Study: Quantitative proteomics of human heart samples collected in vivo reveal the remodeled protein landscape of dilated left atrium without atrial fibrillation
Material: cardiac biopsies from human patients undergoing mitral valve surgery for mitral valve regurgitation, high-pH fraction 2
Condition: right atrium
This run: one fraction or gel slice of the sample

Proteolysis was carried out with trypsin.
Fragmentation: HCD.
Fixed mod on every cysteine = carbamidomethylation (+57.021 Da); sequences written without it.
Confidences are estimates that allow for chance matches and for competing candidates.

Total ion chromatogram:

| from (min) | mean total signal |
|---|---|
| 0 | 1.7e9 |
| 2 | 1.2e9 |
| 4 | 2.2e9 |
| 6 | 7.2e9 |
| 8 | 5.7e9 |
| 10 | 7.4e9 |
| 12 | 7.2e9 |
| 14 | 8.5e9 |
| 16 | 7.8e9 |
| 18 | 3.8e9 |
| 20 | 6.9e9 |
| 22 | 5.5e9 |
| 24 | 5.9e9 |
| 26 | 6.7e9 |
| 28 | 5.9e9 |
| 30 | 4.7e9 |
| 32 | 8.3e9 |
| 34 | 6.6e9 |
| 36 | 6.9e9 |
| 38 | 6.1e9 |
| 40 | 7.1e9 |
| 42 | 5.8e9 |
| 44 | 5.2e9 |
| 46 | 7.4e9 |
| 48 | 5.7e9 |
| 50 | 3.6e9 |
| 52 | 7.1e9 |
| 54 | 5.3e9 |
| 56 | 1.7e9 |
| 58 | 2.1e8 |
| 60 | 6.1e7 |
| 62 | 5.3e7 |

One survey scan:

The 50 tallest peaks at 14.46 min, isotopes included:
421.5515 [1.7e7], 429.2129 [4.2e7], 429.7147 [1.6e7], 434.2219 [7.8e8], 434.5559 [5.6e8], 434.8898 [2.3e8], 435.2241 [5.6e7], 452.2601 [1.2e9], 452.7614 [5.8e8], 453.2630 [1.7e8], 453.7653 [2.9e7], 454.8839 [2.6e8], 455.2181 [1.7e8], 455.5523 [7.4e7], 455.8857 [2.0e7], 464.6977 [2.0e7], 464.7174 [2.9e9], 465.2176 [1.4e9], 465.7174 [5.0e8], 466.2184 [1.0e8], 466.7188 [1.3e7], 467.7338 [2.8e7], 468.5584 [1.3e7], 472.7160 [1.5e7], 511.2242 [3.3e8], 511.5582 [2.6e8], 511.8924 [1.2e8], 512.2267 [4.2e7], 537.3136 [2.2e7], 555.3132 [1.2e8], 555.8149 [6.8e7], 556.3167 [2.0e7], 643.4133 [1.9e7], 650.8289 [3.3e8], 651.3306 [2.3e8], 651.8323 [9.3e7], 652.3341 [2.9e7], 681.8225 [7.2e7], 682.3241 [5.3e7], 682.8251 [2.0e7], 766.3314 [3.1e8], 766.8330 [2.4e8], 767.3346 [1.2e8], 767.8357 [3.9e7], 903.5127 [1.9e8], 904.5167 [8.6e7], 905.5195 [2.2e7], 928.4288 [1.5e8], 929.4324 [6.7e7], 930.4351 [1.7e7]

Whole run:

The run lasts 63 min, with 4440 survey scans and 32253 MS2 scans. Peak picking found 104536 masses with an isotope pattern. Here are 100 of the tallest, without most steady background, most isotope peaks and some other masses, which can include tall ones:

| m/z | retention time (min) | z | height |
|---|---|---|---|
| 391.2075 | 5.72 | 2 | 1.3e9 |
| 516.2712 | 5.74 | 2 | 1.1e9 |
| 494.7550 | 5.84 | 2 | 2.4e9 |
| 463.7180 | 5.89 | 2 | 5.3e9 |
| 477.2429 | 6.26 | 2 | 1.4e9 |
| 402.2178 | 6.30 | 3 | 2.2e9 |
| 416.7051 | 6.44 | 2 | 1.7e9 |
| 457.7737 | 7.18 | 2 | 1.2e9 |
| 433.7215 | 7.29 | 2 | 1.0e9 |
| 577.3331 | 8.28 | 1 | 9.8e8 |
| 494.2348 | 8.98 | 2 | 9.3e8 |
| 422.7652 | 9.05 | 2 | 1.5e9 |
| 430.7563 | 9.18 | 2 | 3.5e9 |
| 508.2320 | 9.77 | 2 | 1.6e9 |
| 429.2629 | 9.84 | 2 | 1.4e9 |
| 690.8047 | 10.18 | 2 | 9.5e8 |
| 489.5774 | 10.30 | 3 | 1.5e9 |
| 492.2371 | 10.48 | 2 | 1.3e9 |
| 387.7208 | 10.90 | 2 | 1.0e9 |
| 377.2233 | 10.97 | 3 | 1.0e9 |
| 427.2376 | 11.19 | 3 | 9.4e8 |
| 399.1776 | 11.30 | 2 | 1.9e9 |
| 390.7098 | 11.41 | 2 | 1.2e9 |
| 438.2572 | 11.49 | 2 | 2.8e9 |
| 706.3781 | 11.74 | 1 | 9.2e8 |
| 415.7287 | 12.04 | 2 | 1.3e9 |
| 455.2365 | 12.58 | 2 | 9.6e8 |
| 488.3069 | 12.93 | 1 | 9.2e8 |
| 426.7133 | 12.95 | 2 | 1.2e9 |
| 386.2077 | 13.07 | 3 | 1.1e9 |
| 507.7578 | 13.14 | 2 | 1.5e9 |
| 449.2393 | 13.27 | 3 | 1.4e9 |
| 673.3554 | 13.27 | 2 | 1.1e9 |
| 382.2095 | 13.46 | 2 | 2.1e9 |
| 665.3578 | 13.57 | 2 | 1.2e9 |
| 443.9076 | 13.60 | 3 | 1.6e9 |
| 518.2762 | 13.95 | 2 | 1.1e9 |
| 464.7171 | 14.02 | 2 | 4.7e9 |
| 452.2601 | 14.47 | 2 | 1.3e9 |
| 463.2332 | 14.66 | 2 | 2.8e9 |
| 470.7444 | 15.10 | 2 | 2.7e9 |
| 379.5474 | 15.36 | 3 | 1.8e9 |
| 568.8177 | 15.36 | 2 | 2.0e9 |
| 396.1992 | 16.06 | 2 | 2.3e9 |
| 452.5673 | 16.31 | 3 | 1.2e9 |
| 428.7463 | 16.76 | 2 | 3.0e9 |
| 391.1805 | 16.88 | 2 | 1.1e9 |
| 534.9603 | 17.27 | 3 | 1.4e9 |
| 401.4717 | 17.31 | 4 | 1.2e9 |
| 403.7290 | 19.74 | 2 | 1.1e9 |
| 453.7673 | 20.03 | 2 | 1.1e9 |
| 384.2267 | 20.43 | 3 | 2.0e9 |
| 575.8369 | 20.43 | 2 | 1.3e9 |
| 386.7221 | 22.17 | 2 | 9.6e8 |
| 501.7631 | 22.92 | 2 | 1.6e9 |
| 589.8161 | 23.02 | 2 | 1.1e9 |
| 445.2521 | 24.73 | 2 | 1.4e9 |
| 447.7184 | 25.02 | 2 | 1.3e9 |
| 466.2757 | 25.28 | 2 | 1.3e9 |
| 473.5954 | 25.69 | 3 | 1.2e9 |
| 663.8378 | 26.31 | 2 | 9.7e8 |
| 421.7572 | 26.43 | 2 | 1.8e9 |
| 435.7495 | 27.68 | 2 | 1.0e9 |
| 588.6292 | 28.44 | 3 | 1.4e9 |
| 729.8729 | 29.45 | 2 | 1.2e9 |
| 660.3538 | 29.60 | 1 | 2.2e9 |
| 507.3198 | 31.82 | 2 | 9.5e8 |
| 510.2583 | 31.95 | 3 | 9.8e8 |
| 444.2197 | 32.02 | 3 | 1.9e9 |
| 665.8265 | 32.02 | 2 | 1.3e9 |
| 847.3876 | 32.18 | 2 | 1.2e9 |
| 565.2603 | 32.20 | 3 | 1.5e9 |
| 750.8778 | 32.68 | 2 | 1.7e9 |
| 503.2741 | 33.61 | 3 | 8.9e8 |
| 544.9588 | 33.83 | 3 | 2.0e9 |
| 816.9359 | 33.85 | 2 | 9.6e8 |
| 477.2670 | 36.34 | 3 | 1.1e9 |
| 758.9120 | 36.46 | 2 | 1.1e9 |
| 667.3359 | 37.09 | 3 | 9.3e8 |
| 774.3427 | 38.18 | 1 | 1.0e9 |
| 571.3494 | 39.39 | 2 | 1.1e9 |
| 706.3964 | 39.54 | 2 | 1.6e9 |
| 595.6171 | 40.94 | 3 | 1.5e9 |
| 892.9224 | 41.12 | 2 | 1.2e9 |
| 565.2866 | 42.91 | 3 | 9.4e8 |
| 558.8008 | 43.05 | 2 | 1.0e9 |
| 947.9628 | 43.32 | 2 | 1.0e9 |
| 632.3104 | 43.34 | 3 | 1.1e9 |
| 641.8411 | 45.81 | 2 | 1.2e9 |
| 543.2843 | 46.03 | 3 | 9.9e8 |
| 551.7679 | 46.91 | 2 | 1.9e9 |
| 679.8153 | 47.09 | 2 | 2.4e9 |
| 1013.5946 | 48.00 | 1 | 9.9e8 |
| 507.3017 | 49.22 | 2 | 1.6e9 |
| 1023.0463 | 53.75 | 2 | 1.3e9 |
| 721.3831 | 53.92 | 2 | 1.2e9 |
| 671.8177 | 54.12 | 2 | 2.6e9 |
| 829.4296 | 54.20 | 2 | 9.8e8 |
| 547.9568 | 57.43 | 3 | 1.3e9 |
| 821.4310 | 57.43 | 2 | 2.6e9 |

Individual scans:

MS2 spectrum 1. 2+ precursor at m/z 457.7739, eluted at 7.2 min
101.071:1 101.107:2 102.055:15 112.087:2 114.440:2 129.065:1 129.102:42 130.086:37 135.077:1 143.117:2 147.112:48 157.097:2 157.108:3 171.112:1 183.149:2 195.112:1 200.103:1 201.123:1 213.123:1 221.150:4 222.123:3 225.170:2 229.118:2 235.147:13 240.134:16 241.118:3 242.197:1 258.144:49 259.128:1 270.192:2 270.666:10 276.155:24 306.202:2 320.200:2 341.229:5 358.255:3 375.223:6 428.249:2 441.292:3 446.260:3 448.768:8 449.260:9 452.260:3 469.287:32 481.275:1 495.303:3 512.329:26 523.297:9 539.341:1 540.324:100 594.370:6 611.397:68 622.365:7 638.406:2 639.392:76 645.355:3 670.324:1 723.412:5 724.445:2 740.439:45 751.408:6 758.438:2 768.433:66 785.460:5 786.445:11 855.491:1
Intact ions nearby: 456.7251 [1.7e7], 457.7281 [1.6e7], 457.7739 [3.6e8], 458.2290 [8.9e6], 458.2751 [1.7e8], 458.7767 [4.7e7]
Suggested sequence: RIAQAVEK
Match confidence: very strong, 99%
Source protein: Beta-enolase (ENO3, P13929)
Peak identities:
101.071 immonium Q
101.107 immonium K
102.055 immonium E
112.087 immonium R-17
129.102 y1-18
130.086 y1-17
143.117 int AV-28
147.112 y1
171.112 int AV
200.103 int AQ
201.123 int VE-28
229.118 int VE
235.147 b4^2
242.197 a2
258.144 y2-18
259.128 y2-17
270.192 b2
270.666 b5^2
276.155 y2
320.200 b6^2
341.229 b3
375.223 y3
428.249 y4-18
441.292 a4
446.260 y4
448.768 prec-18^2
449.260 prec-17^2
452.260 b4-17
469.287 b4
512.329 a5
523.297 b5-17
540.324 b5
611.397 a6
622.365 b6-17
639.392 b6
645.355 y6
740.439 a7
751.408 b7-17
758.438 y7
768.433 b7

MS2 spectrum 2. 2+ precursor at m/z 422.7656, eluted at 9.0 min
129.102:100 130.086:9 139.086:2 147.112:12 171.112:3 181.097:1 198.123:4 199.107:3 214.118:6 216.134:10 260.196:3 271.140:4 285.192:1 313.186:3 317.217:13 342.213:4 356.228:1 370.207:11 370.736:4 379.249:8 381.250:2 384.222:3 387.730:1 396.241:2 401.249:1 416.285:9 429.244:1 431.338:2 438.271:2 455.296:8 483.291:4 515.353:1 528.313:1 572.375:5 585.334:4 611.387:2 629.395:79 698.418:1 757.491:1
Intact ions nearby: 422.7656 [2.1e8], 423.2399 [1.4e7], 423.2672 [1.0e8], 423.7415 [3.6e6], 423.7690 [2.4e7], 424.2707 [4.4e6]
Suggested sequence: SKGGVVGIK
Match confidence: very strong, 99%
Source protein: Fructose-bisphosphate aldolase A (ALDOA, P04075)
Peak identities:
129.102 y1-18
130.086 y1-17
147.112 y1
171.112 int GI
198.123 b2-18
199.107 b2-17
214.118 int GGV
216.134 b2
260.196 y2
313.186 int GGVV
317.217 y3
342.213 int KGGV
370.736 y8-17^2
379.249 y8^2
401.249 a5
416.285 y4
429.244 b5
515.353 y5
528.313 b6
572.375 y6
585.334 b7
629.395 y7
698.418 b8
757.491 y8

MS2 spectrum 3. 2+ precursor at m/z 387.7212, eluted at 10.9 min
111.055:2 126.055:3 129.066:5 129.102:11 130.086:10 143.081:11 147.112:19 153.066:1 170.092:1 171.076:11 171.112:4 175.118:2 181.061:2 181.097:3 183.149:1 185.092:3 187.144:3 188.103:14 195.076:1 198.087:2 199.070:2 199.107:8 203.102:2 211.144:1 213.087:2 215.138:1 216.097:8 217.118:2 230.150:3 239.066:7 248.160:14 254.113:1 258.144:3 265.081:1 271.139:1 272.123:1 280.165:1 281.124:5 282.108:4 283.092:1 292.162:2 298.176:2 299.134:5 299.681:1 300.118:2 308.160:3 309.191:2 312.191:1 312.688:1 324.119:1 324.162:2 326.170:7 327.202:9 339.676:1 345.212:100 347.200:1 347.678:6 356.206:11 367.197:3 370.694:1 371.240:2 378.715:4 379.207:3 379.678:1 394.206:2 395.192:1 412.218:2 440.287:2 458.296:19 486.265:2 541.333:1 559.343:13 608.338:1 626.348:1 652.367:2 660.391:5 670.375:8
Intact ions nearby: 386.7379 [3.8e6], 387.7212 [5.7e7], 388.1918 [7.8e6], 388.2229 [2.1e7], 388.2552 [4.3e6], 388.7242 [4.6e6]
Suggested sequence: NTTIPTK
Match confidence: very strong, 99%
Source protein: Stress-70 protein, mitochondrial (HSPA9, P38646) (or a close relative)
Peak identities:
129.102 y1-18
130.086 y1-17
147.112 y1
171.112 int PT-28
181.097 int PT-18
183.149 int IP-28
185.092 int TT-18
187.144 int TI-28
188.103 a2
198.087 b2-18
199.070 b2-17
199.107 int PT
203.102 int TT
211.144 int IP
215.138 int TI
216.097 b2
230.150 y2-18
248.160 y2
299.134 b3-18
300.118 b3-17
312.191 int TIP
327.202 y3-18
345.212 y3
378.715 prec-18^2
379.207 prec-17^2
412.218 b4-18
440.287 y4-18
458.296 y4
541.333 y5-18
559.343 y5
660.391 y6

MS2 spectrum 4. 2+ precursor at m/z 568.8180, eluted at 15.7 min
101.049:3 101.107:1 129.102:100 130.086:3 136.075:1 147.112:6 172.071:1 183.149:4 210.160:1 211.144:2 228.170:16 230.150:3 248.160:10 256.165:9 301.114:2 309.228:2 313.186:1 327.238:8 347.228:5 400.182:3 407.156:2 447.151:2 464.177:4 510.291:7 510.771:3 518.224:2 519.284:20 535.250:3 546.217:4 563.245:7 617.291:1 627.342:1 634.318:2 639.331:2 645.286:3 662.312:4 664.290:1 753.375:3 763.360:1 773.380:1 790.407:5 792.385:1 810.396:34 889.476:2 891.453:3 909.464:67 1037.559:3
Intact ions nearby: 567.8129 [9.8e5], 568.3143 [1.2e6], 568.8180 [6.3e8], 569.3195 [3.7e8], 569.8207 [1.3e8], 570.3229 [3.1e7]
Suggested sequence: VKVGNEYVTK
Match confidence: very strong, 99%
Source protein: Myosin-6 (MYH6, P13533) (or a close relative)
Peak identities:
101.107 immonium K
129.102 y1-18
130.086 y1-17
136.075 immonium Y
147.112 y1
172.071 int GN
210.160 b2-18
211.144 b2-17
228.170 b2
230.150 y2-18
248.160 y2
301.114 int GNE
309.228 b3-18
327.238 b3
347.228 y3
400.182 int VGNE
407.156 int NEY
464.177 int GNEY
510.291 y4
510.771 y9-17^2
519.284 y9^2
627.342 b6
639.331 y5
753.375 y6
773.380 b7-17
790.407 b7
792.385 y7-18
810.396 y7
889.476 b8
891.453 y8-18
909.464 y8
1037.559 y9

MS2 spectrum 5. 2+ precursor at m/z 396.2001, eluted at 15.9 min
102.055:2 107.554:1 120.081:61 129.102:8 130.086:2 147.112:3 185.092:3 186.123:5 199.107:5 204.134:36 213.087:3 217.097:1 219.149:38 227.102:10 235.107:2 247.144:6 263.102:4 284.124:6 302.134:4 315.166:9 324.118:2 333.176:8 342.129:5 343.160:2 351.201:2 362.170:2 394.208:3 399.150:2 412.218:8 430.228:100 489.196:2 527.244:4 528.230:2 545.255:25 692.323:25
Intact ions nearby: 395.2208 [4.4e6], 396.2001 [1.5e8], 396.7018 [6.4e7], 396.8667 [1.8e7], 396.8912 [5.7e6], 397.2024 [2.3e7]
Suggested sequence: VFDPEGK
Match confidence: very strong, 99%
Source protein: Myosin regulatory light chain 2, ventricular/cardiac muscle isoform (MYL2, P10916)
Peak identities:
102.055 immonium E
120.081 immonium F
129.102 y1-18
130.086 y1-17
147.112 y1
185.092 int DP-28
186.123 y2-18
199.107 int PE-28
204.134 y2
213.087 int DP
219.149 a2
227.102 int PE
235.107 int FD-28
247.144 b2
263.102 int FD
284.124 int PEG
315.166 y3-18
324.118 int DPE-18
333.176 y3
342.129 int DPE
362.170 b3
399.150 int DPEG
412.218 y4-18
430.228 y4
489.196 int FDPE
527.244 y5-18
528.230 y5-17
545.255 y5
692.323 y6

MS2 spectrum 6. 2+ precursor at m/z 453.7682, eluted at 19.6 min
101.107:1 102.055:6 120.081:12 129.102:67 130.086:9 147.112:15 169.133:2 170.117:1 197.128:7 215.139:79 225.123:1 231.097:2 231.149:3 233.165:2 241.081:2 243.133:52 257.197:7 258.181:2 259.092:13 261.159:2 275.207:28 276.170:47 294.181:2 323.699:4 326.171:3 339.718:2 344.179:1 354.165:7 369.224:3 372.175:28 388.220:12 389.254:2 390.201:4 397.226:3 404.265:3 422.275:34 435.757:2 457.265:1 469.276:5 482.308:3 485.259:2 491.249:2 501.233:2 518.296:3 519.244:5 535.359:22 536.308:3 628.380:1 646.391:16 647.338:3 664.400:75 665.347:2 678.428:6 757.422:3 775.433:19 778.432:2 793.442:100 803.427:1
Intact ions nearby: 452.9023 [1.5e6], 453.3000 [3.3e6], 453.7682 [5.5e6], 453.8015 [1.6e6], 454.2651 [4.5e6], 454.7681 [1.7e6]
Suggested sequence: IEEIFKK
Match confidence: very strong, 99%
Source protein: Creatine kinase M-type (CKM, P06732)
Peak identities:
101.107 immonium K
102.055 immonium E
120.081 immonium F
129.102 y1-18
130.086 y1-17
147.112 y1
215.139 a2
225.123 b2-18
231.097 int EE-28
233.165 int IF-28
241.081 int EE-18
243.133 b2
257.197 y2-18
258.181 y2-17
259.092 int EE
261.159 int IF
275.207 y2
276.170 int FK
323.699 y5-18^2
344.179 a3
354.165 b3-18
372.175 b3
388.220 y6-18^2
389.254 int IFK
390.201 int EIF
397.226 y6^2
404.265 y3-18
422.275 y3
457.265 a4
485.259 b4
518.296 int EIFK
519.244 int EEIF
535.359 y4
646.391 y5-18
664.400 y5
775.433 y6-18
793.442 y6

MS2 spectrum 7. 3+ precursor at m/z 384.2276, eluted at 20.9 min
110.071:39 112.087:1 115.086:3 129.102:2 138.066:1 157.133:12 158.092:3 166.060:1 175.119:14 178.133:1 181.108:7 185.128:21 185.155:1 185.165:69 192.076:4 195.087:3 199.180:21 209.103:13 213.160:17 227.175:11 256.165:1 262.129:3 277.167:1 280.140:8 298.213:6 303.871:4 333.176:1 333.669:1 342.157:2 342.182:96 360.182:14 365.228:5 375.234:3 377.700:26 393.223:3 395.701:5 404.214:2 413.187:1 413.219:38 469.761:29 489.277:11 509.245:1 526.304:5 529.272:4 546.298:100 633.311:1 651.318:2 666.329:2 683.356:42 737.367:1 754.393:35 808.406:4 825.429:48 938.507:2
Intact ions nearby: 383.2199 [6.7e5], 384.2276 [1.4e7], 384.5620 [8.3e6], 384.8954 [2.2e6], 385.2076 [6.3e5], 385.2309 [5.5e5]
Suggested sequence: VLIAAHGNSLR
Match confidence: very strong, 99%
Source protein: Phosphoglycerate mutase 2 (PGAM2, P15259) (or a close relative)
Peak identities:
110.071 immonium H
112.087 immonium R-17
157.133 int IA-28
158.092 y1-17
175.119 y1
181.108 int AH-28
185.128 int IA
185.165 a2
195.087 int HG
199.180 int LI-28
209.103 int AH
213.160 b2
227.175 int LI
256.165 int IAA
280.140 int AAH
298.213 int LIA
333.176 y6-18^2
333.669 y6-17^2
342.182 y6^2
375.234 y3
377.700 y7^2
393.223 int IAAH
404.214 y8-18^2
413.219 y8^2
469.761 y9^2
489.277 y4
526.304 y10^2
529.272 y5-17
546.298 y5
666.329 y6-17
683.356 y6
737.367 y7-17
754.393 y7
808.406 y8-17
825.429 y8
938.507 y9

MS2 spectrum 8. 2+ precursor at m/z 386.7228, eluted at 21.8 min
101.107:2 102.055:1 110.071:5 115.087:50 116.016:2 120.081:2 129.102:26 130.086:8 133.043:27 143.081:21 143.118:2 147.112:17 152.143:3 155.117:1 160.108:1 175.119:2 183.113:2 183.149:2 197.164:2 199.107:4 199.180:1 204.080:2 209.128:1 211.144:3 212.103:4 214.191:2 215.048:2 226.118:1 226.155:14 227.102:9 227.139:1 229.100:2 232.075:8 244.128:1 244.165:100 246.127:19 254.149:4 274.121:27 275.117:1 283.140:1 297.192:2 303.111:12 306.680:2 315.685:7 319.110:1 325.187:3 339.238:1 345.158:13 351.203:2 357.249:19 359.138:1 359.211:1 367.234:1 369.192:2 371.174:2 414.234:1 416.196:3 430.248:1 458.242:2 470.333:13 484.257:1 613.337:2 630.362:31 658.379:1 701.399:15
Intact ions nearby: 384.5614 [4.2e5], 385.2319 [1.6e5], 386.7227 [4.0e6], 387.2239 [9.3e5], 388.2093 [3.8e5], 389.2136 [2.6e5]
Suggested sequence: AACLLPK
Match confidence: very strong, 99%
Source protein: Albumin (ALB, P02768)
Peak identities:
101.107 immonium K
115.087 a2
129.102 y1-18
130.086 y1-17
133.043 immonium C(cam)
143.081 b2
147.112 y1
183.149 int LP-28
204.080 int AC-28
211.144 int LP
226.155 y2-18
227.139 y2-17
232.075 int AC
244.165 y2
246.127 int CL-28
274.121 int CL
275.117 a3
303.111 b3
315.685 y5^2
339.238 y3-18
345.158 int ACL
351.203 y6^2
357.249 y3
416.196 b4
458.242 int ACLL
470.333 y4
484.257 int CLLP
613.337 y5-17
630.362 y5
701.399 y6

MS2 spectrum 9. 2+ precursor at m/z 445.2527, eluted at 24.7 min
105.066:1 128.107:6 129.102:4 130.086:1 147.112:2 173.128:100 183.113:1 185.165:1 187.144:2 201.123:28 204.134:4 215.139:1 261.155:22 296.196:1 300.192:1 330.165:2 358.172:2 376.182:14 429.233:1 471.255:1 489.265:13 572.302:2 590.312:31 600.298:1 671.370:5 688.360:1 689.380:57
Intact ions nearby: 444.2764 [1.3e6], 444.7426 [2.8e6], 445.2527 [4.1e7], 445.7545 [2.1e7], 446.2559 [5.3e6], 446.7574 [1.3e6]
Suggested sequence: SIVTLDGGK
Match confidence: very strong, 99%
Source protein: Fatty acid-binding protein, heart (FABP3, P05413)
Peak identities:
129.102 y1-18
130.086 y1-17
147.112 y1
173.128 a2
183.113 b2-18
187.144 int TL-28
201.123 b2
204.134 y2
215.139 int TL
261.155 y3
300.192 b3
330.165 int TLD
358.172 y4-18
376.182 y4
429.233 int VTLD
471.255 y5-18
489.265 y5
572.302 y6-18
590.312 y6
671.370 y7-18
689.380 y7

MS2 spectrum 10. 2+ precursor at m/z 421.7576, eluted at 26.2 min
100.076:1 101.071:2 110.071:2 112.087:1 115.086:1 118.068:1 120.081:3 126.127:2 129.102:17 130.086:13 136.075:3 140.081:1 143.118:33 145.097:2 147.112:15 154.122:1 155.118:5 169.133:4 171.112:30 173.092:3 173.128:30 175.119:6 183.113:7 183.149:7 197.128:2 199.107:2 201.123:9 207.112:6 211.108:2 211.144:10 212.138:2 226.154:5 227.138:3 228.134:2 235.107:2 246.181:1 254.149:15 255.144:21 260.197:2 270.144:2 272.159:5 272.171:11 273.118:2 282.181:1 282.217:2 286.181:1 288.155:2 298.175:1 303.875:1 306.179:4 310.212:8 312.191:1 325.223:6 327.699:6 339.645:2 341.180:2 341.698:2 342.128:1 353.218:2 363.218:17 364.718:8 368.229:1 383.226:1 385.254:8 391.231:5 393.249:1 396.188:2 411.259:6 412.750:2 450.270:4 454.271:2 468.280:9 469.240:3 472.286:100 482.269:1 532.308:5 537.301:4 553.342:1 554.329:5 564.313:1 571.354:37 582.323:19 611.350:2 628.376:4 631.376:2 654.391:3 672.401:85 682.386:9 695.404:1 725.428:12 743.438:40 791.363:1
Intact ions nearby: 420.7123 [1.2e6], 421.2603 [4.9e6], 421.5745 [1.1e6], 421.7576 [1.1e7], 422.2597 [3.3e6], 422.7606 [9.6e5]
Suggested sequence: VATVSLPR
Match confidence: very strong, 99%
Source protein: Trypsin (P00761, Sus scrofa), a common contaminant
Peak identities:
112.087 immonium R-17
143.118 a2
145.097 int AT-28
171.112 b2
173.092 int AT
173.128 int TV-28
175.119 y1
183.113 int TV-18
183.149 int LP-28
201.123 int TV
211.144 int LP
228.134 y4-17^2
254.149 b3-18
255.144 y2-17
270.144 int TVS-18
272.159 b3
272.171 y2
286.181 y5^2
288.155 int TVS
298.175 int SLP
327.699 y6-18^2
353.218 b4-18
363.218 y7-18^2
368.229 y3-17
385.254 y3
412.750 prec-18^2
454.271 y4-18
472.286 y4
554.329 y5-17
654.391 y6-18
672.401 y6
725.428 y7-18
743.438 y7

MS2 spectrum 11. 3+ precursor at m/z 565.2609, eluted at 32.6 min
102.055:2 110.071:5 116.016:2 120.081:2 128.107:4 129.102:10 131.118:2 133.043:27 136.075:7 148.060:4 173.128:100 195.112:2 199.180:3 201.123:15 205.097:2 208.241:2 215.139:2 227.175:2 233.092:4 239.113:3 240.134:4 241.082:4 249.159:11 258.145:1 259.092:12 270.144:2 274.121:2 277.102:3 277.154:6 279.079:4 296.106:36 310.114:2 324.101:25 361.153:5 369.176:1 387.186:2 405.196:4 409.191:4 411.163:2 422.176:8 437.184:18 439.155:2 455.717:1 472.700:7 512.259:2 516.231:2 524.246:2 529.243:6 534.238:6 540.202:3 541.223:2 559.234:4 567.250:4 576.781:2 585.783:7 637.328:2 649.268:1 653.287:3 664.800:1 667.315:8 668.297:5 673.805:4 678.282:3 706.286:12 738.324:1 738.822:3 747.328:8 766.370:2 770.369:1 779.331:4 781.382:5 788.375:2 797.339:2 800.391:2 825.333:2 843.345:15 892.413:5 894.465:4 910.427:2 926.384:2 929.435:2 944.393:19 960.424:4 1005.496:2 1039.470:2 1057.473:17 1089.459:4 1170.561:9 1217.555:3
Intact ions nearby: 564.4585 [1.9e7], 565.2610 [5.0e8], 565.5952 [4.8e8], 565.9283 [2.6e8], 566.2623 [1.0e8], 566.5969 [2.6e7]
Suggested sequence: SLCYIITHGDEKEE
Match confidence: very strong, 99%
Source protein: Myosin regulatory light chain 2, atrial isoform (MYL7, Q01449)
Peak identities:
102.055 immonium E
110.071 immonium H
133.043 immonium C(cam)
136.075 immonium Y
148.060 y1
173.128 a2
199.180 int II-28
201.123 b2
215.139 int IT
227.175 int II
239.113 int TH
240.134 int EK-18
249.159 int YI-28
258.145 int EK
259.092 y2-18
274.121 int LC
277.102 y2
277.154 int YI
296.106 int CY-28
310.114 int HGD
324.101 int CY
361.153 b3
387.186 y3-18
405.196 y3
411.163 int THGD
422.176 y7^2
437.184 int LCY
439.155 int HGDE
472.700 y8^2
516.231 y4-18
529.243 y9^2
534.238 y4
576.781 y10-18^2
585.783 y10^2
649.268 y5
667.315 y11^2
706.286 y6
738.324 y12-18^2
738.822 y12-17^2
747.328 y12^2
825.333 y7-18
843.345 y7
926.384 y8-18
944.393 y8
1039.470 y9-18
1057.473 y9
1170.561 y10

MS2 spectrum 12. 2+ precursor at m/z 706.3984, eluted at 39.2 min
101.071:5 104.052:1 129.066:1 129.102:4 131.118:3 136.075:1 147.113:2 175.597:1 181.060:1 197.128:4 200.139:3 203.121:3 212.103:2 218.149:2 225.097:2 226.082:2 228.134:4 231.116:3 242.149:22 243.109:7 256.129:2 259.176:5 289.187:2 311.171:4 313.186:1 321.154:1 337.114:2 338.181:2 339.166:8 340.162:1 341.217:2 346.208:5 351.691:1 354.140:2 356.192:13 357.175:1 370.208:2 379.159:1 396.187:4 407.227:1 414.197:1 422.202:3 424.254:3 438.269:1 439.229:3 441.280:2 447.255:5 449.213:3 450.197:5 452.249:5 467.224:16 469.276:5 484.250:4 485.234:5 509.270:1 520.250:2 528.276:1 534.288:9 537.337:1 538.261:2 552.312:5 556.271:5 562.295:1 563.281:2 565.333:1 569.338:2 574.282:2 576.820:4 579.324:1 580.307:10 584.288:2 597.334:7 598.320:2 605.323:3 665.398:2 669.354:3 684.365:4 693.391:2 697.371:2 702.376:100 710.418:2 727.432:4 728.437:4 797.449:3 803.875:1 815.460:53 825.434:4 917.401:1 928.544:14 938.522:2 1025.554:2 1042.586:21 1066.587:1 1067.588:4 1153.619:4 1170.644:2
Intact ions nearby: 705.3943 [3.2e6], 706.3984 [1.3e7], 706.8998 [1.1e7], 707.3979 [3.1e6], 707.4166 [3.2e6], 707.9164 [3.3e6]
Suggested sequence: GALQNIIPASTGAAK
Match confidence: very strong, 99%
Source protein: Glyceraldehyde-3-phosphate dehydrogenase (GAPDH, P04406)
Peak identities:
101.071 a2
129.066 b2
129.102 y1-18
147.113 y1
200.139 y2-18
218.149 y2
228.134 int NI
242.149 b3
243.109 int QN
256.129 int PAS
289.187 y3
313.186 int ALQ
341.217 int NII
346.208 y4
351.691 y8^2
356.192 int LQN
357.175 int PAST
370.208 b4
414.197 int PASTG
438.269 int NIIP
447.255 y5
467.224 b5-17
469.276 int LQNI
484.250 b5
485.234 int PASTGA
534.288 y6
569.338 a6
576.820 y12-18^2
579.324 b6-18
580.307 b6-17
597.334 b6
605.323 y7
684.365 y8-18
693.391 b7-17
702.376 y8
710.418 b7
797.449 y9-18
815.460 y9
928.544 y10
1025.554 y11-17
1042.586 y11
1066.587 b11
1153.619 y12-17
1170.644 y12
Likely also present: KMEGDLNEMEIQLSHANR/3 at m/z 705.67, with y5 584.288, y6 697.371, y7 825.434, b8 917.401

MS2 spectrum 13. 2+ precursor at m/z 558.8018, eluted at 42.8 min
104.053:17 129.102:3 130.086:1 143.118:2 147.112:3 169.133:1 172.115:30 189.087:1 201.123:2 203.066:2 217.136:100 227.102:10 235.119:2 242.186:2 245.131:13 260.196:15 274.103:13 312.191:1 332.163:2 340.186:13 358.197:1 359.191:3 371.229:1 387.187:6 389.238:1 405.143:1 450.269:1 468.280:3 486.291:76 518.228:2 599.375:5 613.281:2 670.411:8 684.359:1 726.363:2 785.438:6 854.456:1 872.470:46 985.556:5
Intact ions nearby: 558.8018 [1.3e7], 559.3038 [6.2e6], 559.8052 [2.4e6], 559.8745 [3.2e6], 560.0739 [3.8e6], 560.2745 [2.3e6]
Suggested sequence: MISDAIPELK
Match confidence: very strong, 99%
Source protein: Malate dehydrogenase, mitochondrial (MDH2, P40926)
Peak identities:
104.053 immonium M
129.102 y1-18
130.086 y1-17
147.112 y1
201.123 int IS
203.066 int SD
217.136 a2
227.102 int PE
242.186 y2-18
245.131 b2
260.196 y2
274.103 int SDA
332.163 b3
340.186 int IPE
371.229 y3-18
387.187 int ISDA
389.238 y3
468.280 y4-18
486.291 y4
518.228 b5
599.375 y5
670.411 y6
785.438 y7
854.456 y8-18
872.470 y8
985.556 y9

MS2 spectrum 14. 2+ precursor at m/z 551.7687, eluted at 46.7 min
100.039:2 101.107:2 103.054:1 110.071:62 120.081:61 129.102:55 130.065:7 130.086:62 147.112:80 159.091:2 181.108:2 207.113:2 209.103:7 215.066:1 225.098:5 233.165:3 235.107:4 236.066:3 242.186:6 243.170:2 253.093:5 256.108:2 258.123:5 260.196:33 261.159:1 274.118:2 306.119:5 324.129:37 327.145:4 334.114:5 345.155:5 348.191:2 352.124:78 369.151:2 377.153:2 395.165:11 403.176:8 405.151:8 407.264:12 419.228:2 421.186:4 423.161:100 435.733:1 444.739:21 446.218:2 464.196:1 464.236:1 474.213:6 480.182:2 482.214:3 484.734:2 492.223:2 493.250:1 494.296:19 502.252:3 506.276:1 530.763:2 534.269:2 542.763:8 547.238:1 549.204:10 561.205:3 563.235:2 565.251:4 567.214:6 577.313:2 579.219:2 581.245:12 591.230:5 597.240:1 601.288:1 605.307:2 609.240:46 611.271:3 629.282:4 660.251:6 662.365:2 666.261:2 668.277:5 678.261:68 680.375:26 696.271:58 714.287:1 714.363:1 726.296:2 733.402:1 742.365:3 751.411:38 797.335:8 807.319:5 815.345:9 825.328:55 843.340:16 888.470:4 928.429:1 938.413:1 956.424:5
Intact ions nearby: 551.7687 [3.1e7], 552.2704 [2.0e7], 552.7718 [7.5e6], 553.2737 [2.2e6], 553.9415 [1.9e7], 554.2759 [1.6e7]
Suggested sequence: [Acetyl]-GDHAWSFLK
Match confidence: very strong, 99%
Source protein: ADP/ATP translocase 1 (SLC25A4, P12235)
Peak identities:
100.039 b1
101.107 immonium K
110.071 immonium H
120.081 immonium F
129.102 y1-18
130.086 y1-17
147.112 y1
159.091 immonium W
181.108 int HA-28
207.113 int SF-28
209.103 int HA
215.066 b2
225.098 int DH-28
233.165 int FL-28
235.107 int SF
242.186 y2-18
243.170 y2-17
253.093 int DH
256.108 int WS-18
258.123 int AW
260.196 y2
261.159 int FL
274.118 int WS
324.129 a3
327.145 int AWS-18
334.114 b3-18
345.155 int AWS
348.191 int SFL
352.124 b3
395.165 a4
403.176 int WSF-18
405.151 b4-18
407.264 y3
421.186 int WSF
423.161 b4
435.733 y7-18^2
444.739 y7^2
482.214 int HAWS
492.223 int AWSF
493.250 y8-18^2
494.296 y4
502.252 y8^2
534.269 int WSFL
542.763 prec-18^2
581.245 a5
591.230 b5-18
609.240 b5
662.365 y5-18
668.277 a6
678.261 b6-18
680.375 y5
696.271 b6
733.402 y6-18
751.411 y6
815.345 a7
825.328 b7-18
843.340 b7
888.470 y7
928.429 a8
938.413 b8-18
956.424 b8

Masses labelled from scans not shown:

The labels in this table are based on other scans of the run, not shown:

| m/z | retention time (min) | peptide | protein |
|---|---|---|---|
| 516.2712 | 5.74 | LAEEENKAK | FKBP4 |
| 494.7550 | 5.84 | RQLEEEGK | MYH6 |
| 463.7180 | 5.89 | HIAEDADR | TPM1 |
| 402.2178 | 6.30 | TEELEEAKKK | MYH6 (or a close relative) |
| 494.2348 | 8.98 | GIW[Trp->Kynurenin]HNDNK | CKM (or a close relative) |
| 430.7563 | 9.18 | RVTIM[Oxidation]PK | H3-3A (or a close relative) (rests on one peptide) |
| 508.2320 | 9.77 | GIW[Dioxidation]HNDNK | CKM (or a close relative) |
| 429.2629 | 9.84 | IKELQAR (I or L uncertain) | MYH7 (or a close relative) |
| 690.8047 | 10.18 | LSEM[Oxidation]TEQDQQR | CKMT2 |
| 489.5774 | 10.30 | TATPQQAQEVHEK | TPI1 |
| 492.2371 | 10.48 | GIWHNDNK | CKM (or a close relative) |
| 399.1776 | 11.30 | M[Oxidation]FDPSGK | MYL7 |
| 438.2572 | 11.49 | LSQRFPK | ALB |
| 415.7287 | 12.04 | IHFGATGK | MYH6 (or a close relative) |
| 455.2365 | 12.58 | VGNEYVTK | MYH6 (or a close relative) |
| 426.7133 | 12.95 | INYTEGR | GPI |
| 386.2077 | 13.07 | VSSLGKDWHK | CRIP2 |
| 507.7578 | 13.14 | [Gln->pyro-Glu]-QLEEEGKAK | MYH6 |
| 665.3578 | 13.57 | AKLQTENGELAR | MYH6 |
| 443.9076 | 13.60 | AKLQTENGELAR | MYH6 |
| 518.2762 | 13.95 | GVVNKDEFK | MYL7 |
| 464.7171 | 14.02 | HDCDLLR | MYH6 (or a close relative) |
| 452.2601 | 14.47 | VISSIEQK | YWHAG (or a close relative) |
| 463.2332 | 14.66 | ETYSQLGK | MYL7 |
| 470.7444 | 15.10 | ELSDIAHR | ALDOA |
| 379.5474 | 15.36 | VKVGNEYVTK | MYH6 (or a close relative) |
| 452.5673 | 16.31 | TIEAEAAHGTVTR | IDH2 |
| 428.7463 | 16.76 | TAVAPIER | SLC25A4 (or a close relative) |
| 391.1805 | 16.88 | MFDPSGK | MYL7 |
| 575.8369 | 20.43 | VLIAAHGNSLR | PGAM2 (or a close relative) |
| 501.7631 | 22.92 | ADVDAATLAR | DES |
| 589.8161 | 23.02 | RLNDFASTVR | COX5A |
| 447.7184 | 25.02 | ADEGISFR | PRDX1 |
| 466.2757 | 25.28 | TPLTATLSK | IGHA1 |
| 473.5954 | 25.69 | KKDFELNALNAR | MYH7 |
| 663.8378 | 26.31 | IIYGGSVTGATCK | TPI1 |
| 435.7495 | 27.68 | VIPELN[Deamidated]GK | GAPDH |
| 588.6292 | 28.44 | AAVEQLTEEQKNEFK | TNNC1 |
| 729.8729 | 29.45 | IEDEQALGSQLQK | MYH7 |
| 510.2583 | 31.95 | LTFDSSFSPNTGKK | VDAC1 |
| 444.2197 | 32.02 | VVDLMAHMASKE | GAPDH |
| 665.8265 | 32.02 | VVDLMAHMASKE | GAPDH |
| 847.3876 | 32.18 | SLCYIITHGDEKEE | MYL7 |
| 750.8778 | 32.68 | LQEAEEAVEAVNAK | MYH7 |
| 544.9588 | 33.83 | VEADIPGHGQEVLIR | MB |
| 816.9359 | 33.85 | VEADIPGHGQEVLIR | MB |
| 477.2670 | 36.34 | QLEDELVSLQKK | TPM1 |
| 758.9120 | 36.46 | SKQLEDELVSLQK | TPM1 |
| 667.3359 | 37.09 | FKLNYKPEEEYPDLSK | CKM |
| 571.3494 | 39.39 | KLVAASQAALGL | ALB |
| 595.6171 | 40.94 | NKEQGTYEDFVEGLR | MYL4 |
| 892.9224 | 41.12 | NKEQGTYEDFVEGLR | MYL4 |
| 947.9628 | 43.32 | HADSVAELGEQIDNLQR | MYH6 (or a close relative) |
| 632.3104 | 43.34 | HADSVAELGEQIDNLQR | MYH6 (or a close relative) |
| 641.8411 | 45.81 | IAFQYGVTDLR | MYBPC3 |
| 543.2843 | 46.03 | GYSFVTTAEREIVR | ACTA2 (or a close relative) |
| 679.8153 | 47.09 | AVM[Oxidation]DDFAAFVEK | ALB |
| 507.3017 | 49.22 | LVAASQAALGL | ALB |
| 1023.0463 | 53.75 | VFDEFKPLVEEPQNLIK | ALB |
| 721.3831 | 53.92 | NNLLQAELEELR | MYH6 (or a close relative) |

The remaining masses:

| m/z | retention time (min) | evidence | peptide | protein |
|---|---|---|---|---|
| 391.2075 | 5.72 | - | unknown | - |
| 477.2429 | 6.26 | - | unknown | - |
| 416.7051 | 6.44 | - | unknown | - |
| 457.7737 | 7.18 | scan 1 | RIAQAVEK | ENO3 |
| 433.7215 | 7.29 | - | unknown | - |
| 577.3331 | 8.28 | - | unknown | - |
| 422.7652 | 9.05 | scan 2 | SKGGVVGIK | ALDOA |
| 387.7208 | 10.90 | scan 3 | NTTIPTK | HSPA9 (or a close relative) |
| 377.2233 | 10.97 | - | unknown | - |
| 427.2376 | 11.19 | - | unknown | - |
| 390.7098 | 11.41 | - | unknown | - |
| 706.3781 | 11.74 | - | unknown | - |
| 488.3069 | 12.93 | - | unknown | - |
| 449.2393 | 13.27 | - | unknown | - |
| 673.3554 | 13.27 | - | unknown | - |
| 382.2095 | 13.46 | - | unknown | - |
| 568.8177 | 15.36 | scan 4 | VKVGNEYVTK | MYH6 (or a close relative) |
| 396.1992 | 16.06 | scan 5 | VFDPEGK | MYL2 |
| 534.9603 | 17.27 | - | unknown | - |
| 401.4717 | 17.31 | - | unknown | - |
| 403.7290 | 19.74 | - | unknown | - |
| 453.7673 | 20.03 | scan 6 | IEEIFKK | CKM |
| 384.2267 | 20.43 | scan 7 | VLIAAHGNSLR | PGAM2 (or a close relative) |
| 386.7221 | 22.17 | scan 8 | AACLLPK | ALB |
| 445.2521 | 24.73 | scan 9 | SIVTLDGGK | FABP3 |
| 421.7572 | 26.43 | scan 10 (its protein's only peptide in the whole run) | VATVSLPR | Trypsin (P00761) of Sus scrofa, a contaminant (rests on one peptide) |
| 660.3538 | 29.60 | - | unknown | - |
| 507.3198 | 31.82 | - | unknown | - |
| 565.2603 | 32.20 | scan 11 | SLCYIITHGDEKEE | MYL7 |
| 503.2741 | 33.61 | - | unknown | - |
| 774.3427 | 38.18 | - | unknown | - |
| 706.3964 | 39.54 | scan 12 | GALQNIIPASTGAAK | GAPDH |
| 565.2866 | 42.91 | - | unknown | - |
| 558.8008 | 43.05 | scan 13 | MISDAIPELK | MDH2 |
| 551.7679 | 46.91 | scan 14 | [Acetyl]-GDHAWSFLK | SLC25A4 |
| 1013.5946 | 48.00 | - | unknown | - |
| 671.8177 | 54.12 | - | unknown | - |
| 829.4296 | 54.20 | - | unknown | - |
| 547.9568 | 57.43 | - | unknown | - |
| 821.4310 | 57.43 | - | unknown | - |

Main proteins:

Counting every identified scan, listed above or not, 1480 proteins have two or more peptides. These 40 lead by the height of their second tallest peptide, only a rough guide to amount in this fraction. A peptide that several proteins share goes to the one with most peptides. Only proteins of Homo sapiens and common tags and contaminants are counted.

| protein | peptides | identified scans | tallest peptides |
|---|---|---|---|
| Myosin-6 (MYH6, P13533) | 170 | 460 | 4.7e9 2.4e9 2.2e9 |
| Albumin (ALB, P02768) | 82 | 294 | 2.8e9 2.4e9 1.6e9 |
| Myosin regulatory light chain 2, atrial isoform (MYL7, Q01449) | 20 | 54 | 2.8e9 1.9e9 1.5e9 |
| ADP/ATP translocase 1 (SLC25A4, P12235) | 14 | 29 | 3.0e9 1.9e9 9.7e7 |
| Actin, aortic smooth muscle (ACTA2, P62736) (or a close relative) | 33 | 119 | 1.8e9 1.7e9 9.9e8 |
| Tropomyosin alpha-1 chain (TPM1, P09493) | 38 | 101 | 5.3e9 1.7e9 1.1e9 |
| Glyceraldehyde-3-phosphate dehydrogenase (GAPDH, P04406) | 21 | 104 | 1.9e9 1.6e9 1.0e9 |
| Fructose-bisphosphate aldolase A (ALDOA, P04075) | 21 | 40 | 2.7e9 1.5e9 4.2e8 |
| Myosin-7 (MYH7, P12883) | 43 | 137 | 1.7e9 1.4e9 1.2e9 |
| Creatine kinase M-type (CKM, P06732) | 26 | 94 | 1.6e9 1.1e9 9.3e8 |
| Triosephosphate isomerase (TPI1, P60174) | 7 | 39 | 1.5e9 9.7e8 4.3e8 |
| Myoglobin (MB, P02144) | 24 | 73 | 2.0e9 9.3e8 3.9e8 |
| Phosphoglycerate mutase 2 (PGAM2, P15259) | 14 | 39 | 2.0e9 8.6e8 2.8e8 |
| ATP synthase F(1) complex subunit alpha, mitochondrial (ATP5F1A, P25705) | 31 | 80 | 8.4e8 8.3e8 6.4e8 |
| Stress-70 protein, mitochondrial (HSPA9, P38646) | 20 | 42 | 1.0e9 8.2e8 8.0e8 |
| Immunoglobulin heavy constant alpha 1 (IGHA1, P01876) | 6 | 15 | 1.3e9 7.4e8 2.1e8 |
| Myosin light chain 4 (MYL4, P12829) | 24 | 78 | 1.5e9 6.9e8 2.0e8 |
| Vimentin (VIM, P08670) | 30 | 58 | 1.0e9 6.6e8 6.6e8 |
| Immunoglobulin kappa light chain (P0DOX7) (or a close relative) | 8 | 79 | 7.9e8 6.4e8 1.3e8 |
| Desmin (DES, P17661) | 18 | 32 | 1.6e9 6.1e8 3.8e8 |
| 14-3-3 protein epsilon (YWHAE, P62258) | 7 | 10 | 7.6e8 6.0e8 3.8e7 |
| Malate dehydrogenase, mitochondrial (MDH2, P40926) | 8 | 20 | 1.0e9 5.7e8 4.8e7 |
| Peroxiredoxin-2 (PRDX2, P32119) | 5 | 9 | 1.2e9 5.5e8 2.5e7 |
| Phosphoglycerate kinase 1 (PGK1, P00558) | 11 | 19 | 7.0e8 5.2e8 4.9e8 |
| Haptoglobin (HP, P00738) | 17 | 40 | 5.7e8 4.4e8 3.4e8 |
| Aspartate aminotransferase, cytoplasmic (GOT1, P17174) | 9 | 12 | 6.5e8 4.4e8 2.3e8 |
| Sarcalumenin (SRL, Q86TD4) | 4 | 8 | 5.6e8 4.4e8 2.3e8 |
| Isocitrate dehydrogenase [NADP], mitochondrial (IDH2, P48735) | 9 | 25 | 1.2e9 4.3e8 7.2e7 |
| Sarcoplasmic/endoplasmic reticulum calcium ATPase 2 (ATP2A2, P16615) | 20 | 56 | 5.8e8 4.2e8 1.5e8 |
| Myosin regulatory light chain 2, ventricular/cardiac muscle isoform (MYL2, P10916) | 8 | 18 | 2.3e9 4.2e8 9.5e7 |
| Creatine kinase S-type, mitochondrial (CKMT2, P17540) | 16 | 58 | 9.5e8 4.1e8 1.6e8 |
| Prelamin-A/C (LMNA, P02545) | 19 | 30 | 4.3e8 3.9e8 1.4e8 |
| Superoxide dismutase [Cu-Zn] (SOD1, P00441) | 8 | 22 | 5.5e8 3.9e8 1.2e8 |
| Cytochrome c oxidase subunit 7C, mitochondrial (COX7C, P15954) | 2 | 2 | 7.6e8 3.8e8 |
| Spectrin alpha chain, non-erythrocytic 1 (SPTAN1, Q13813) | 41 | 70 | 4.3e8 3.5e8 3.4e8 |
| Complement C3 (C3, P01024) | 23 | 39 | 4.6e8 3.4e8 2.1e8 |
| Apoptosis-inducing factor 1, mitochondrial (AIFM1, O95831) | 7 | 8 | 4.1e8 3.4e8 1.6e8 |
| Solute carrier family 25 member 3 (SLC25A3, Q00325) | 9 | 16 | 5.3e8 3.3e8 6.2e7 |
| Myosin-binding protein C, cardiac-type (MYBPC3, Q14896) | 36 | 78 | 1.2e9 3.2e8 2.9e8 |
| Fatty acid-binding protein, heart (FABP3, P05413) | 11 | 26 | 1.4e9 3.2e8 7.3e7 |